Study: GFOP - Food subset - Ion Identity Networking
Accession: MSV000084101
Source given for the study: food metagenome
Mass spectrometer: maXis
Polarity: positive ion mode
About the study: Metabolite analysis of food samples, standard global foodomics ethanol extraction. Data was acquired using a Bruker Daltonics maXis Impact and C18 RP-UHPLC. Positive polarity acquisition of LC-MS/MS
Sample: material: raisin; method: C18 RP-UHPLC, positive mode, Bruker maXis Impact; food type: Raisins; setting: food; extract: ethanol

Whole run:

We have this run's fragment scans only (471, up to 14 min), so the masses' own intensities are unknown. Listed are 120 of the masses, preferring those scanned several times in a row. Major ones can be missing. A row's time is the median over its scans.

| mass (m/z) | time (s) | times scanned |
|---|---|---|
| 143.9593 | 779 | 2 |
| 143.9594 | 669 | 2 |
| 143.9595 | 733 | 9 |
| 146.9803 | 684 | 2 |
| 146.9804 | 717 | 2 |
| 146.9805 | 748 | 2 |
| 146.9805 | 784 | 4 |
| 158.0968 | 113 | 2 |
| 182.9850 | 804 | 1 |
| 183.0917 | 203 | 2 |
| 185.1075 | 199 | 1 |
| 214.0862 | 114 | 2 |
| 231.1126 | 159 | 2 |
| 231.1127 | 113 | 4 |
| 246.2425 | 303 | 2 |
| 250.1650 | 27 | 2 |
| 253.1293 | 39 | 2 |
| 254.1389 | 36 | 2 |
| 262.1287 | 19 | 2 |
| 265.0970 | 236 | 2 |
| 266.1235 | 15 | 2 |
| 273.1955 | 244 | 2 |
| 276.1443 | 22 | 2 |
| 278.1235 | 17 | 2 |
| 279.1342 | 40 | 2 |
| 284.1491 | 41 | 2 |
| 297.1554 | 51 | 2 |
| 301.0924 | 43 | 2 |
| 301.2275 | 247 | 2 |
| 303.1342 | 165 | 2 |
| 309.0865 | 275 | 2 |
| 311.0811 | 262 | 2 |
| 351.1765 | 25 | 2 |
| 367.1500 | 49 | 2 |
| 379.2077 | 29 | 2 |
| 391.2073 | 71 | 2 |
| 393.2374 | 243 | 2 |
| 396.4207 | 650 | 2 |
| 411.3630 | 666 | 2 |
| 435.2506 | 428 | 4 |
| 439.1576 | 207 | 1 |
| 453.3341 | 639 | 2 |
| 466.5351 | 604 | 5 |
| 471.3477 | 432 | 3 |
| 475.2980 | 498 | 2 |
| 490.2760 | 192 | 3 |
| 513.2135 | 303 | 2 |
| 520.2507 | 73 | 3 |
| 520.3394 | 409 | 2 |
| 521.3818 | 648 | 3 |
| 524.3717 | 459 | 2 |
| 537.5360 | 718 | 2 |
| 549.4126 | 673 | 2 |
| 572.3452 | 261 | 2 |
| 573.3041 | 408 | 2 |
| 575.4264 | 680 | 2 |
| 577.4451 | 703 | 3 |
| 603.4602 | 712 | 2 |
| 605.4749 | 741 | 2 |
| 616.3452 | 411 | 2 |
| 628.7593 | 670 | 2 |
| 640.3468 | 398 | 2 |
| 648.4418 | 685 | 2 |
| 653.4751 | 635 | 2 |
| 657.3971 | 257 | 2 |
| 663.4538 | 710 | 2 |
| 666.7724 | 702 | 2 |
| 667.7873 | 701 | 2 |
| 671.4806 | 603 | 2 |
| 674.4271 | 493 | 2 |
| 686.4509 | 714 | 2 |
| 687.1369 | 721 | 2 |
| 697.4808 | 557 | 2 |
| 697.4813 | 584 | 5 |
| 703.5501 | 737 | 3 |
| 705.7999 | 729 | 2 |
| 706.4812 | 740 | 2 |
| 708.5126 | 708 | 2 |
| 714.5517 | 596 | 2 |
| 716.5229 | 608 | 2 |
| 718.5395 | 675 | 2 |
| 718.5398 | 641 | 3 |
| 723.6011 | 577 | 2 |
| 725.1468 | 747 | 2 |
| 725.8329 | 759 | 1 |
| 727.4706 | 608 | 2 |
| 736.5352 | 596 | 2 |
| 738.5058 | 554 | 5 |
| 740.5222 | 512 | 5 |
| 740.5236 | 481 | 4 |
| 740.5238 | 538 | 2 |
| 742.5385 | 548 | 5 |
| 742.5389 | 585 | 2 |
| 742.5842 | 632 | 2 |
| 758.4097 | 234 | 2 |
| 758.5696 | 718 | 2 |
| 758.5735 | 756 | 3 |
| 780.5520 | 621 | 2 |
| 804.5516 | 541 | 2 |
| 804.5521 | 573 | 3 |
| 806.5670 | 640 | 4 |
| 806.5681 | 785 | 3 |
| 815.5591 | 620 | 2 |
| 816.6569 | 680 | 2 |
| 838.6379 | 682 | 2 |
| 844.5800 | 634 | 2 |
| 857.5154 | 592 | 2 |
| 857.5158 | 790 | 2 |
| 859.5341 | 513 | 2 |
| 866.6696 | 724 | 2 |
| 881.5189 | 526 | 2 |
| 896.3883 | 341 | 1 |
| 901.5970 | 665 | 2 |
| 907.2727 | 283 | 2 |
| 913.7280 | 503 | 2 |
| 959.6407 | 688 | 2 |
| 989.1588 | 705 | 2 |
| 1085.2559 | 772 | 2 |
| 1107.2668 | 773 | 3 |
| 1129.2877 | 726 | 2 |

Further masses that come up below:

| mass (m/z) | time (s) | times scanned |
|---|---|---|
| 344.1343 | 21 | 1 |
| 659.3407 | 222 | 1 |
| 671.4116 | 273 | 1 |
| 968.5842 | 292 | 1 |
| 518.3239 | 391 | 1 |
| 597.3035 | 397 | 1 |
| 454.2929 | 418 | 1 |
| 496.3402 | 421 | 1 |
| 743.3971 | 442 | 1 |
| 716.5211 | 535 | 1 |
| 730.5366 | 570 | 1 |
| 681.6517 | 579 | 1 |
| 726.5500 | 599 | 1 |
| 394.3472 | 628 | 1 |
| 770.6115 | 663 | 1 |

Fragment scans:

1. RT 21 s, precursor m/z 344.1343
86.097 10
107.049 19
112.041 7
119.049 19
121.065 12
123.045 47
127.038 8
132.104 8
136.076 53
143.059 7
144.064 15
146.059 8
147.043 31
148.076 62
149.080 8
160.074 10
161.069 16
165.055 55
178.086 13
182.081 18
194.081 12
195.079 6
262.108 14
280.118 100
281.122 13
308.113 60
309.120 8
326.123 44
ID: Likely N-Fructosyl tyrosine, O=C(O)C(Cc1ccc(O)cc1)NCC1(O)OC(CO)C(O)C1O or a close isomer (C15H21NO8, [M+H]+). Estimated probability 0.81. Likely class: Carboxylic acids and derivatives.
Chance of each structure for C15H21NO8 [M+H]+:
0.16 N-(1-deoxy-fructopyranos-1-yl)-tyrosine betaine, O=C(O)C(Cc1ccc(O)cc1)NCC1(O)OCC(O)C(O)C1O
0.16 N-Fructosyl tyrosine, O=C(O)C(Cc1ccc(O)cc1)NCC1(O)OC(CO)C(O)C1O
0.04 O=C(O)C(Cc1ccc(O)cc1)NCC(=O)C(O)C(O)C(O)CO
0.64 none of these
Assigned peaks:
86.097: C5H12N+
107.049: C7H7O+
119.049: C8H7O+
121.065: C8H9O+
123.045: C7H7O2+
127.038: C6H7O3+
136.076: C8H10NO+
146.059: C9H8NO+
148.076: C9H10NO+
165.055: C9H9O3+
178.086: C10H12NO2+
182.081: C9H12NO3+
194.081: C10H12NO3+
262.108: C14H16NO4+
280.118: C14H18NO5+
308.113: C15H18NO6+
326.123: C15H20NO7+

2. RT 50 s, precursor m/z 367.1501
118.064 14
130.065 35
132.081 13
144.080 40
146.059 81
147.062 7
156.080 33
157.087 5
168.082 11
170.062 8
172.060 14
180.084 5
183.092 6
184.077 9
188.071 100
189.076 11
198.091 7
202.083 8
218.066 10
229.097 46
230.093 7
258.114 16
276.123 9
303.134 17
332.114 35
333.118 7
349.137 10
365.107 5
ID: [M+H]+ of C17H22N2O7, probably 1-beta-D-Glucopyranosyl-L-tryptophan, NC(Cc1cn(C2OC(CO)C(O)C(O)C2O)c2ccccc12)C(=O)O. Estimated probability 0.71. Likely class: Nucleoside and nucleotide analogues.
Chance of each structure for C17H22N2O7 [M+H]+:
0.71 1-beta-D-Glucopyranosyl-L-tryptophan, NC(Cc1cn(C2OC(CO)C(O)C(O)C2O)c2ccccc12)C(=O)O
0.09 Tryptophan 2-C-mannoside, NC(Cc1c(C2OC(CO)C(O)C(O)C2O)[nH]c2ccccc12)C(=O)O
0.20 none of these
Assigned peaks:
118.064: C8H8N+
130.065: C9H8N+ indolylmethyl (quinolinium)
132.081: C9H10N+
157.087: C8H13O3+
172.060: C7H10NO4+
183.092: C12H11N2+
188.071: C11H10NO2+
218.066: C8H12NO6+
229.097: C13H13N2O2+
276.123: C15H18NO4+
303.134: C16H19N2O4+
332.114: C17H18NO6+

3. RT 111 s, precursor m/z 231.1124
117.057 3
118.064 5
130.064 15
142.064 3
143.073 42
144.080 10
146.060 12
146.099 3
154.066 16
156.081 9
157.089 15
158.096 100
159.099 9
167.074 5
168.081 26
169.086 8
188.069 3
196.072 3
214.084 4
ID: Neutral formula C13H14N2O2 ([M+H]+); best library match Tetrahydroharman-3-carboxylic acid, SMILES C1(C)NC(C(=O)O)Cc2c1[nH]c1ccccc21. Compound class: Alkaloids and derivatives > Harmala alkaloids.
Assigned peaks:
143.073: C10H9N+•
144.080: C10H10N+
146.060: C9H8NO+
154.066: C11H8N+
156.081: C11H10N+
157.089: C11H11N+•
158.096: C11H12N+
168.081: C12H10N+

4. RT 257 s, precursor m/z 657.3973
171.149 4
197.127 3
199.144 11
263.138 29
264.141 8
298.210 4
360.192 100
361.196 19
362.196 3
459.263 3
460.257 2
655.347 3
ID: Likely CC(C)C(N)C(=O)NC(C(=O)NC(C(=O)N1CCCC1C(=O)N1CCCC1C(=O)NC(Cc1ccccc1)C(=O)O)C(C)C)C(C)C or a close isomer (C34H52N6O7, [M+H]+). Estimated probability 0.72. Likely class: Polypeptides.
Assigned peaks:
171.149: C9H19N2O+
199.144: C10H19N2O2+
298.210: C10H28N5O5+
360.192: C19H26N3O4+

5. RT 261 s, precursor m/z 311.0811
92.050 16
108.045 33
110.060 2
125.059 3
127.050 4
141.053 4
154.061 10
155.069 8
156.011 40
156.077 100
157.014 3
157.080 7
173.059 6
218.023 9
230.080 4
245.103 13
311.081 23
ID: [M+H]+ of C12H14N4O4S, probably Sulfadimethoxine, COc1cc(NS(=O)(=O)c2ccc(N)cc2)nc(OC)n1. Estimated probability 0.79.
Chance of each structure for C12H14N4O4S [M+H]+:
0.79 Sulfadimethoxine, COc1cc(NS(=O)(=O)c2ccc(N)cc2)nc(OC)n1
0.09 sulphamoprine, COc1cc(OC)nc(NS(=O)(=O)c2ccc(N)cc2)n1
0.05 Sulfadoxine, COc1ncnc(NS(=O)(=O)c2ccc(N)cc2)c1OC
0.07 none of these
Assigned peaks:
92.050: C6H6N+ from *c1ccc(N)cc1
108.045: C6H6NO+
154.061: C6H8N3O2+ from *Nc1cc(OC)nc(OC)n1
156.011: C6H6NO2S+ from *S(=O)(=O)c1ccc(N)cc1
156.077: C6H10N3O2+ from *Nc1cc(OC)nc(OC)n1
218.023: C6H8N3O4S+ from *S(=O)(=O)Nc1cc(OC)nc(OC)n1
245.103: C12H13N4O2+
311.081: precursor

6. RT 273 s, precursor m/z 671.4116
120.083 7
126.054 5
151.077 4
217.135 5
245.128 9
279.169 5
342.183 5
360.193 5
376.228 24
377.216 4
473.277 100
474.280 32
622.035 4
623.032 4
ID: [M+H]+ of C35H54N6O7; a weak lead is CC(C)CC(NC(=O)C(Cc1ccccc1)NC(=O)C1CCCN1C(=O)C1CCCN1C(=O)C(NC(=O)C(N)C(C)C)C(C)C)C(=O)O or something close to it. Estimated probability 0.57.
Assigned peaks:
126.054: C6H8NO2+
360.193: C19H26N3O4+
376.228: C25H30NO2+
473.277: C25H37N4O5+

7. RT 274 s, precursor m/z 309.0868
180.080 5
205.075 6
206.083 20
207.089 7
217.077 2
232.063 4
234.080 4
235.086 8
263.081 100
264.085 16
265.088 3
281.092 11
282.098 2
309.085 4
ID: [M+H]+ of C17H12N2O4, probably Flazin, O=C(O)c1cc2c([nH]c3ccccc32)c(-c2ccc(CO)o2)n1. Estimated probability 0.81. Likely class: Harmala alkaloids.
Chance of each structure for C17H12N2O4 [M+H]+:
0.81 Flazin, O=C(O)c1cc2c([nH]c3ccccc32)c(-c2ccc(CO)o2)n1
0.19 none of these
Assigned peaks:
206.083: C14H10N2+•
235.086: C15H11N2O+
263.081: C16H11N2O2+
281.092: C16H13N2O3+
309.085: precursor

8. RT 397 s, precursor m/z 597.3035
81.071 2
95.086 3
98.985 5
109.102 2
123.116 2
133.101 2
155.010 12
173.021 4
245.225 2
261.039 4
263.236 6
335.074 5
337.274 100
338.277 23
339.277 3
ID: Tentatively the lipid LPI 18:2 (C27H49O12P, [M+H]+). Estimated probability 0.67.
Assigned peaks:
98.985: H4O4P+
155.010: C3H8O5P+
173.021: C3H10O6P+
263.236: C18H31O+
335.074: C9H20O11P+
337.274: C21H37O3+

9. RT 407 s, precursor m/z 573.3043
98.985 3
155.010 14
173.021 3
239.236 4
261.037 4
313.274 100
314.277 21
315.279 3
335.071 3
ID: Probably LPI 16:0, C25H49O12P, as [M+H]+. Estimated probability 0.90.
Assigned peaks:
155.010: C3H8O5P+
313.274: C19H37O3+

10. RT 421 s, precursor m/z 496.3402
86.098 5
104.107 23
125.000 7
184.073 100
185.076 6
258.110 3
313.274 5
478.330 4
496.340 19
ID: Lipid: LPC 16:0 (C24H50NO7P, [M+H]+).
Assigned peaks:
104.107: C5H14NO+
125.000: C2H6O4P+
184.073: C5H15NO4P+
313.274: C19H37O3+
496.340: precursor

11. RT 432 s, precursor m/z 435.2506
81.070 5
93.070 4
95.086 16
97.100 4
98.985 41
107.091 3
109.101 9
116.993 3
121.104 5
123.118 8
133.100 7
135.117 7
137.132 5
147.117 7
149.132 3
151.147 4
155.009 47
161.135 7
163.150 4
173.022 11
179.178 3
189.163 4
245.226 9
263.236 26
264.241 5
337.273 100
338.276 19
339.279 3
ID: Tentatively the lipid LPA 18:2 (C21H39O7P, [M+H]+). Estimated probability 0.58.
Assigned peaks:
81.070: C6H9+
95.086: C7H11+
98.985: H4O4P+
109.101: C8H13+
123.118: C9H15+
133.100: C10H13+
135.117: C10H15+
137.132: C10H17+
147.117: C11H15+
173.022: C3H10O6P+
245.226: C18H29+
263.236: C18H31O+
337.273: C21H37O3+

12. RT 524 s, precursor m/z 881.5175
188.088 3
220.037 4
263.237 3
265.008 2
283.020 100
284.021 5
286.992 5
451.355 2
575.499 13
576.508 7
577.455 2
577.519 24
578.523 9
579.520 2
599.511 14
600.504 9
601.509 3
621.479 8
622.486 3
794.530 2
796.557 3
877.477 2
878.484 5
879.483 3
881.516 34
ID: Lipid PI 36:4 (C45H79O13P, [M+Na]+); chains and positions are not fixed. Estimated probability 0.95.
Assigned peaks:
283.020: C6H13NaO9P+
881.516: precursor

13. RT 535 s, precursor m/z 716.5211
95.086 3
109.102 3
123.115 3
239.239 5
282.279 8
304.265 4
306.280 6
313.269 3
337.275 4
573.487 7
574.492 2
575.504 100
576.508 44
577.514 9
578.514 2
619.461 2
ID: PE 34:2, C39H74NO8P, [M+H]+; phosphatidylethanolamine by its class-specific fragments.
Assigned peaks:
282.279: C18H36NO+
306.280: C20H36NO+
573.487: C37H65O4+
575.504: C37H67O4+

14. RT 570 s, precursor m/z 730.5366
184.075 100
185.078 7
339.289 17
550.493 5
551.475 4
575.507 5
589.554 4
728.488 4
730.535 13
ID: Level 3: PC 32:2 | C40H76NO8P | [M+H]+.
Assigned peaks:
184.075: C5H15NO4P+
339.289: C21H39O3+
575.507: C37H67O4+
730.535: precursor

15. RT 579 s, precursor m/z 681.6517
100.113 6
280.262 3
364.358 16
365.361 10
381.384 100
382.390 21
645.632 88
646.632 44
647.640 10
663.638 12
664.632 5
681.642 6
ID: [M+H]+ of C42H84N2O4; a weak lead is CCCCCCC(O)CCCCCCCCCCC(=O)NCCCCCCNC(=O)CCCCCCCCCCC(O)CCCCCC or something close to it. Estimated probability 0.51. Likely class: Fatty Acyls.
Assigned peaks:
364.358: C24H46NO+
381.384: C24H49N2O+
645.632: C42H81N2O2+
663.638: C42H83N2O3+

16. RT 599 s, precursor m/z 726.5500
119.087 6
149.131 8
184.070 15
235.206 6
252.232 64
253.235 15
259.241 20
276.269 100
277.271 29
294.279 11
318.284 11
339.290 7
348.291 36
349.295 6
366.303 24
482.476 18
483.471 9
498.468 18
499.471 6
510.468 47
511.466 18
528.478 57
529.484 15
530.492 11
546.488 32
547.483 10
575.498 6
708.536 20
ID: Probably HexCer 35:3;O3, C41H75NO9, as [M+H]+. Estimated probability 0.89.
Assigned peaks:
235.206: C16H27O+
252.232: C16H30NO+
276.269: C19H34N+
294.279: C19H36NO+
339.290: C21H39O3+
348.291: C22H38NO2+
498.468: C34H60NO+
528.478: C35H62NO2+
546.488: C35H64NO3+

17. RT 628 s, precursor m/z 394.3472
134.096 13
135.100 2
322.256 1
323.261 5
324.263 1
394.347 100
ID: [M+H]+ of C28H43N, probably DODPA, CC(C)(C)CC(C)(C)c1ccc(Nc2ccc(C(C)(C)CC(C)(C)C)cc2)cc1. Estimated probability 0.71.
Chance of each structure for C28H43N [M+H]+:
0.71 DODPA, CC(C)(C)CC(C)(C)c1ccc(Nc2ccc(C(C)(C)CC(C)(C)C)cc2)cc1
0.12 CCCCCC(C)(C)c1ccc(Nc2ccc(C(C)(C)CCCCC)cc2)cc1
0.04 CCC(C)(C)C(C)(C)c1ccc(Nc2ccc(C(C)(C)C(C)(C)CC)cc2)cc1
0.13 none of these
Assigned peaks:
134.096: C9H12N+
323.261: C23H33N+•
394.347: precursor

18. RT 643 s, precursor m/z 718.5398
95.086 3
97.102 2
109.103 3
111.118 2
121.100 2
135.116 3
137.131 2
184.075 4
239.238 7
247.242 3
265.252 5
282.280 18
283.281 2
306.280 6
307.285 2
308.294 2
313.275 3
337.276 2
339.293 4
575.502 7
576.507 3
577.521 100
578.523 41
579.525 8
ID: Lipid: PE 34:1 (C39H76NO8P, [M+H]+).
Assigned peaks:
239.238: C16H31O+
265.252: C18H33O+
282.280: C18H36NO+
306.280: C20H36NO+
575.502: C37H67O4+
577.521: C37H69O4+

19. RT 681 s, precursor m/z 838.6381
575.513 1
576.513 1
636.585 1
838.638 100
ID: Tentatively the lipid HexCer 40:1;O4 (C46H89NO10, [M+Na]+). This ion alone may not settle the call. Estimated probability 0.62.
Assigned peaks:
576.513: C37H68O4+•
838.638: precursor

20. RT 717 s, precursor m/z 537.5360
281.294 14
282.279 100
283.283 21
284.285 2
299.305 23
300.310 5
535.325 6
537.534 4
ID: [M+H]+ of C34H68N2O2; a weak lead is N-[2-(hexadecanoylamino)ethyl]hexadecanamide, CCCCCCCCCCCCCCCC(=O)NCCNC(=O)CCCCCCCCCCCCCCC or something close to it. Estimated probability 0.68. Likely class: Fatty Acyls.
Assigned peaks:
282.279: C18H36NO+
299.305: C18H39N2O+
537.534: precursor

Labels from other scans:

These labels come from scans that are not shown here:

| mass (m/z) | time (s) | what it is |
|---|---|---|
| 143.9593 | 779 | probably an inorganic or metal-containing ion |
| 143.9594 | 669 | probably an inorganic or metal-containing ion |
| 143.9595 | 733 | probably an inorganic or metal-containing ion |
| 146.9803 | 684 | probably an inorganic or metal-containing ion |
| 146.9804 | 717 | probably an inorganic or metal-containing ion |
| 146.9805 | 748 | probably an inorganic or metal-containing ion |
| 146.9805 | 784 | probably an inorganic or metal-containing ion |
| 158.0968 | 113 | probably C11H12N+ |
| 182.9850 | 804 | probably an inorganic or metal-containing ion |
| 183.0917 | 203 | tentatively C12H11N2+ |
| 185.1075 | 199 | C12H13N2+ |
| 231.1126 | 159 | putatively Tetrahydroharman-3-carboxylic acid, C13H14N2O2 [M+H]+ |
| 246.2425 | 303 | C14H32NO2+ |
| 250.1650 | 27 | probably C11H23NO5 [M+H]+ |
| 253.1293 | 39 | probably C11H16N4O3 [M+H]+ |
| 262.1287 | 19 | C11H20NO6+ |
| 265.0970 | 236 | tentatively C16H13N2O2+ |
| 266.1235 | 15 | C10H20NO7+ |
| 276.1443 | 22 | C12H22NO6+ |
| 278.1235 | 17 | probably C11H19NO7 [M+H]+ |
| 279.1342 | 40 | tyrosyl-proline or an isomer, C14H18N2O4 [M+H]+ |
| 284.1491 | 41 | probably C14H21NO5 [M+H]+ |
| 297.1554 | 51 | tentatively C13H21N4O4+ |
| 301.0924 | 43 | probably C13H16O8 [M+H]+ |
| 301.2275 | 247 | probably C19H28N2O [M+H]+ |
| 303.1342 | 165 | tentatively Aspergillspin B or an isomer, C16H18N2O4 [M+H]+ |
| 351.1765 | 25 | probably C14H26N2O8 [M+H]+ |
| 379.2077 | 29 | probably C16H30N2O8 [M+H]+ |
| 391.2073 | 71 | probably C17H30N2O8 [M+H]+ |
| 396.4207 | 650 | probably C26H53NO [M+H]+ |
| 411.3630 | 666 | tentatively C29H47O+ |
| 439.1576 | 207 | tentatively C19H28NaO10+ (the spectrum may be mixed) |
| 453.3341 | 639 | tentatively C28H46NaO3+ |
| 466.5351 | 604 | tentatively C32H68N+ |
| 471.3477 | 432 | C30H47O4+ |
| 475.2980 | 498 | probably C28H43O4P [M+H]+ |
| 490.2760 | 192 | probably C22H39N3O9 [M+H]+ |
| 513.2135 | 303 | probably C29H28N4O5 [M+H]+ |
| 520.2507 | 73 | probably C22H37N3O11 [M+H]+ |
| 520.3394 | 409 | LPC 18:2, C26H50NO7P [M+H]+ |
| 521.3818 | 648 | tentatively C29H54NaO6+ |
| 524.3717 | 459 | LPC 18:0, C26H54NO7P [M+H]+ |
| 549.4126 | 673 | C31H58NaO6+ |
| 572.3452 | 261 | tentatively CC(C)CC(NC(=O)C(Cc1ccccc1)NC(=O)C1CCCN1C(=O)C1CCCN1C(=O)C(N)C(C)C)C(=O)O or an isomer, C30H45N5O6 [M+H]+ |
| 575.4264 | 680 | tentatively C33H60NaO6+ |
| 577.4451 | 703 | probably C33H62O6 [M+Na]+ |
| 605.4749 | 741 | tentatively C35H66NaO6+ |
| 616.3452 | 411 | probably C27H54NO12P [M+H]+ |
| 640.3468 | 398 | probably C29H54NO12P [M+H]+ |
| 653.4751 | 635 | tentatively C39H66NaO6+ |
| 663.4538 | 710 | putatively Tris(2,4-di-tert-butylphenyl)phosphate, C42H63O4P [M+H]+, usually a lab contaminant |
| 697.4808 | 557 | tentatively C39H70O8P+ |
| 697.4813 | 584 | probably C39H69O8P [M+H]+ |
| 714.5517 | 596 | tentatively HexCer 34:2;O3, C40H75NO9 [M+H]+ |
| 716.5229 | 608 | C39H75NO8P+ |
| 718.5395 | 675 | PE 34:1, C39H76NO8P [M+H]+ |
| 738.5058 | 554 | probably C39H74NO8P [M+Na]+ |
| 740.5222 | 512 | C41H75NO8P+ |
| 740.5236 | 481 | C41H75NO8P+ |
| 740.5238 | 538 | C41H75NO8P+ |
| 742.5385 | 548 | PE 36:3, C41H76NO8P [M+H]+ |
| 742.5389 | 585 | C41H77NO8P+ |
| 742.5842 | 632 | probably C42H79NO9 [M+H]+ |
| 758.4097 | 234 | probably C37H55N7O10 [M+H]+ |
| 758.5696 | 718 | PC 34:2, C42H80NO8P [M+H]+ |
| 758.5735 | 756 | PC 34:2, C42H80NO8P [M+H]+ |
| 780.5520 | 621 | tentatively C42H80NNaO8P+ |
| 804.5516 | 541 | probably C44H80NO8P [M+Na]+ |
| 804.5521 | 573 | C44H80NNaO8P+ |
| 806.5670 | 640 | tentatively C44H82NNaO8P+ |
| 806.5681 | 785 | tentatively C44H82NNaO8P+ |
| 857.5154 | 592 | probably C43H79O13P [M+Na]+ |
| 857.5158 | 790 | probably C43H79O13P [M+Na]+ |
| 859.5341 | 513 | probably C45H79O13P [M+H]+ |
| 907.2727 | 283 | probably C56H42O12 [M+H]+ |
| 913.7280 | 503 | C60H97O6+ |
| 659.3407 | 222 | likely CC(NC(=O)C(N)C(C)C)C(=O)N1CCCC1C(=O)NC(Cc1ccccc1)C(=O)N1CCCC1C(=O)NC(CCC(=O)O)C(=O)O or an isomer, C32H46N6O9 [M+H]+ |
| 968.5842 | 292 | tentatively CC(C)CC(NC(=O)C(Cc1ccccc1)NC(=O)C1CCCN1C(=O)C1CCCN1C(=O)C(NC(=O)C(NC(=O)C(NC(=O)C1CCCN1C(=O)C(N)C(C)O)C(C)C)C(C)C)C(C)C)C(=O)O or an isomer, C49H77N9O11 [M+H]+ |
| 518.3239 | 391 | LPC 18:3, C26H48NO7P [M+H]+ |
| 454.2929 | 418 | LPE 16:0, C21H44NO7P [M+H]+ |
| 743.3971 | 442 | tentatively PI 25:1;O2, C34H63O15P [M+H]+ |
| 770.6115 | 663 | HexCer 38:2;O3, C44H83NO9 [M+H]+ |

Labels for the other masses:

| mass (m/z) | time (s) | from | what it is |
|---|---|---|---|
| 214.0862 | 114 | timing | probably [M+H-NH3]+ of the molecule that gives 231.1127 (putatively Tetrahydroharman-3-carboxylic acid) |
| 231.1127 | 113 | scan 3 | putatively Tetrahydroharman-3-carboxylic acid, C13H14N2O2 [M+H]+ |
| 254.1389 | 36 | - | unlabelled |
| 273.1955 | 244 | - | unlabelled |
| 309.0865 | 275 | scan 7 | likely Flazin, C17H12N2O4 [M+H]+ |
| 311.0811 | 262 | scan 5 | likely Sulfadimethoxine, C12H14N4O4S [M+H]+, often an added standard |
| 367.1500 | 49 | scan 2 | likely 1-beta-D-Glucopyranosyl-L-tryptophan, C17H22N2O7 [M+H]+ |
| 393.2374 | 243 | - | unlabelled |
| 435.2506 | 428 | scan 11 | tentatively LPA 18:2, C21H39O7P [M+H]+ |
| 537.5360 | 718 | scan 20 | tentatively N-[2-(hexadecanoylamino)ethyl]hexadecanamide or an isomer, C34H68N2O2 [M+H]+, usually a lab contaminant |
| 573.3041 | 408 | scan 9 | likely LPI 16:0, C25H49O12P [M+H]+ |
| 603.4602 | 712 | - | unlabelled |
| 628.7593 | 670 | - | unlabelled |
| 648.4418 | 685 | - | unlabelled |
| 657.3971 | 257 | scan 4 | likely CC(C)C(N)C(=O)NC(C(=O)NC(C(=O)N1CCCC1C(=O)N1CCCC1C(=O)NC(Cc1ccccc1)C(=O)O)C(C)C)C(C)C or an isomer, C34H52N6O7 [M+H]+ |
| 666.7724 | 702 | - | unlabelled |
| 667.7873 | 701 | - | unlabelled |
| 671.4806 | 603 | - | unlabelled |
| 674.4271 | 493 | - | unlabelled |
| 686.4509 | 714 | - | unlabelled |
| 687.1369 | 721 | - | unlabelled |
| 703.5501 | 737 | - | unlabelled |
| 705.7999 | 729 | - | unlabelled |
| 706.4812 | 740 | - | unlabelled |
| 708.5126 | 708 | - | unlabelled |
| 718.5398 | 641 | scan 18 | PE 34:1, C39H76NO8P [M+H]+ |
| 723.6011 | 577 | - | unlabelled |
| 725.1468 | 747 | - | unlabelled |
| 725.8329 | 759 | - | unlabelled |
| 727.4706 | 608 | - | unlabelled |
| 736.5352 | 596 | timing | probably [M+Na]+ of the molecule that gives 714.5517 (tentatively HexCer 34:2;O3) |
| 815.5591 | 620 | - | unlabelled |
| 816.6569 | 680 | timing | probably [M+H]+ of the molecule that gives 838.6379 (tentatively HexCer 40:1;O4) |
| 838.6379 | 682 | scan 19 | tentatively HexCer 40:1;O4, C46H89NO10 [M+Na]+ |
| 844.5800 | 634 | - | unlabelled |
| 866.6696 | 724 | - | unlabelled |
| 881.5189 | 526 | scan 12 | PI 36:4, C45H79O13P [M+Na]+ |
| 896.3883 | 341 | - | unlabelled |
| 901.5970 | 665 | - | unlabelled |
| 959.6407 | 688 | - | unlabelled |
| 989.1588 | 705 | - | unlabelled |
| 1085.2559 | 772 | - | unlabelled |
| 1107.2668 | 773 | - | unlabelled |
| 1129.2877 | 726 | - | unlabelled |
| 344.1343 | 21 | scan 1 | likely N-Fructosyl tyrosine or an isomer, C15H21NO8 [M+H]+ |
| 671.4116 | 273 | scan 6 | tentatively CC(C)CC(NC(=O)C(Cc1ccccc1)NC(=O)C1CCCN1C(=O)C1CCCN1C(=O)C(NC(=O)C(N)C(C)C)C(C)C)C(=O)O or an isomer, C35H54N6O7 [M+H]+ |
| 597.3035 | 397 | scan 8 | tentatively LPI 18:2, C27H49O12P [M+H]+ |
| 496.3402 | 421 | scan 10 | LPC 16:0, C24H50NO7P [M+H]+ |
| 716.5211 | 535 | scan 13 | PE 34:2, C39H74NO8P [M+H]+ |
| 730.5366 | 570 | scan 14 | PC 32:2, C40H76NO8P [M+H]+ |
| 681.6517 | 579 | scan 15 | tentatively CCCCCCC(O)CCCCCCCCCCC(=O)NCCCCCCNC(=O)CCCCCCCCCCC(O)CCCCCC or an isomer, C42H84N2O4 [M+H]+, usually a lab contaminant |
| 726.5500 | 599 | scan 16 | likely HexCer 35:3;O3, C41H75NO9 [M+H]+ |
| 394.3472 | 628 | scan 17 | likely DODPA, C28H43N [M+H]+, usually a lab contaminant |

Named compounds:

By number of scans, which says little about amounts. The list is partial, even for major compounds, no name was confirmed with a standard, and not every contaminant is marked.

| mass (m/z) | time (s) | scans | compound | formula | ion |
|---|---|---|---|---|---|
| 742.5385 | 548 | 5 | PE 36:3 | C41H76NO8P | [M+H]+ |
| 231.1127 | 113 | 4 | putatively Tetrahydroharman-3-carboxylic acid | C13H14N2O2 | [M+H]+ |
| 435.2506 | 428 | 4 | tentatively LPA 18:2 | C21H39O7P | [M+H]+ |
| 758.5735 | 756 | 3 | PC 34:2 | C42H80NO8P | [M+H]+ |
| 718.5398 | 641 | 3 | PE 34:1 | C39H76NO8P | [M+H]+ |
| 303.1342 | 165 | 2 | tentatively Aspergillspin B or an isomer | C16H18N2O4 | [M+H]+ |
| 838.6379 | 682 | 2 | tentatively HexCer 40:1;O4 | C46H89NO10 | [M+Na]+ |
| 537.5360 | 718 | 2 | tentatively N-[2-(hexadecanoylamino)ethyl]hexadecanamide or an isomer, usually a lab contaminant | C34H68N2O2 | [M+H]+ |
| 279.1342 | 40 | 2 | tyrosyl-proline or an isomer | C14H18N2O4 | [M+H]+ |
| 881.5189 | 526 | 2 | PI 36:4 | C45H79O13P | [M+Na]+ |
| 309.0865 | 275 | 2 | likely Flazin | C17H12N2O4 | [M+H]+ |
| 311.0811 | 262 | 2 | likely Sulfadimethoxine, often an added standard | C12H14N4O4S | [M+H]+ |
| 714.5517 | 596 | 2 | tentatively HexCer 34:2;O3 | C40H75NO9 | [M+H]+ |
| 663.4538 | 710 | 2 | putatively Tris(2,4-di-tert-butylphenyl)phosphate, usually a lab contaminant | C42H63O4P | [M+H]+ |
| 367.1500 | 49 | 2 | likely 1-beta-D-Glucopyranosyl-L-tryptophan | C17H22N2O7 | [M+H]+ |
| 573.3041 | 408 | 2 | likely LPI 16:0 | C25H49O12P | [M+H]+ |
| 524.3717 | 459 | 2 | LPC 18:0 | C26H54NO7P | [M+H]+ |
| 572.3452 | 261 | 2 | tentatively CC(C)CC(NC(=O)C(Cc1ccccc1)NC(=O)C1CCCN1C(=O)C1CCCN1C(=O)C(N)C(C)C)C(=O)O or an isomer | C30H45N5O6 | [M+H]+ |
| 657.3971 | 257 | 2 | likely CC(C)C(N)C(=O)NC(C(=O)NC(C(=O)N1CCCC1C(=O)N1CCCC1C(=O)NC(Cc1ccccc1)C(=O)O)C(C)C)C(C)C or an isomer | C34H52N6O7 | [M+H]+ |
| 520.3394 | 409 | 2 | LPC 18:2 | C26H50NO7P | [M+H]+ |
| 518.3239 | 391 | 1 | LPC 18:3 | C26H48NO7P | [M+H]+ |
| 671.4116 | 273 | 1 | tentatively CC(C)CC(NC(=O)C(Cc1ccccc1)NC(=O)C1CCCN1C(=O)C1CCCN1C(=O)C(NC(=O)C(N)C(C)C)C(C)C)C(=O)O or an isomer | C35H54N6O7 | [M+H]+ |
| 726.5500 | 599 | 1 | likely HexCer 35:3;O3 | C41H75NO9 | [M+H]+ |
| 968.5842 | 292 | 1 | tentatively CC(C)CC(NC(=O)C(Cc1ccccc1)NC(=O)C1CCCN1C(=O)C1CCCN1C(=O)C(NC(=O)C(NC(=O)C(NC(=O)C1CCCN1C(=O)C(N)C(C)O)C(C)C)C(C)C)C(C)C)C(=O)O or an isomer | C49H77N9O11 | [M+H]+ |
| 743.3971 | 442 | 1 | tentatively PI 25:1;O2 | C34H63O15P | [M+H]+ |
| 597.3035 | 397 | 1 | tentatively LPI 18:2 | C27H49O12P | [M+H]+ |
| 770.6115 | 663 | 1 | HexCer 38:2;O3 | C44H83NO9 | [M+H]+ |
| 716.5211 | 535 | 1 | PE 34:2 | C39H74NO8P | [M+H]+ |
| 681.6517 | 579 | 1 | tentatively CCCCCCC(O)CCCCCCCCCCC(=O)NCCCCCCNC(=O)CCCCCCCCCCC(O)CCCCCC or an isomer, usually a lab contaminant | C42H84N2O4 | [M+H]+ |
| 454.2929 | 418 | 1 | LPE 16:0 | C21H44NO7P | [M+H]+ |
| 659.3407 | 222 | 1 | likely CC(NC(=O)C(N)C(C)C)C(=O)N1CCCC1C(=O)NC(Cc1ccccc1)C(=O)N1CCCC1C(=O)NC(CCC(=O)O)C(=O)O or an isomer | C32H46N6O9 | [M+H]+ |
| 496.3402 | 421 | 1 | LPC 16:0 | C24H50NO7P | [M+H]+ |
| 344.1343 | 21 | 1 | likely N-Fructosyl tyrosine or an isomer | C15H21NO8 | [M+H]+ |
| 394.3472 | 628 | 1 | likely DODPA, usually a lab contaminant | C28H43N | [M+H]+ |
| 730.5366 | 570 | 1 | PC 32:2 | C40H76NO8P | [M+H]+ |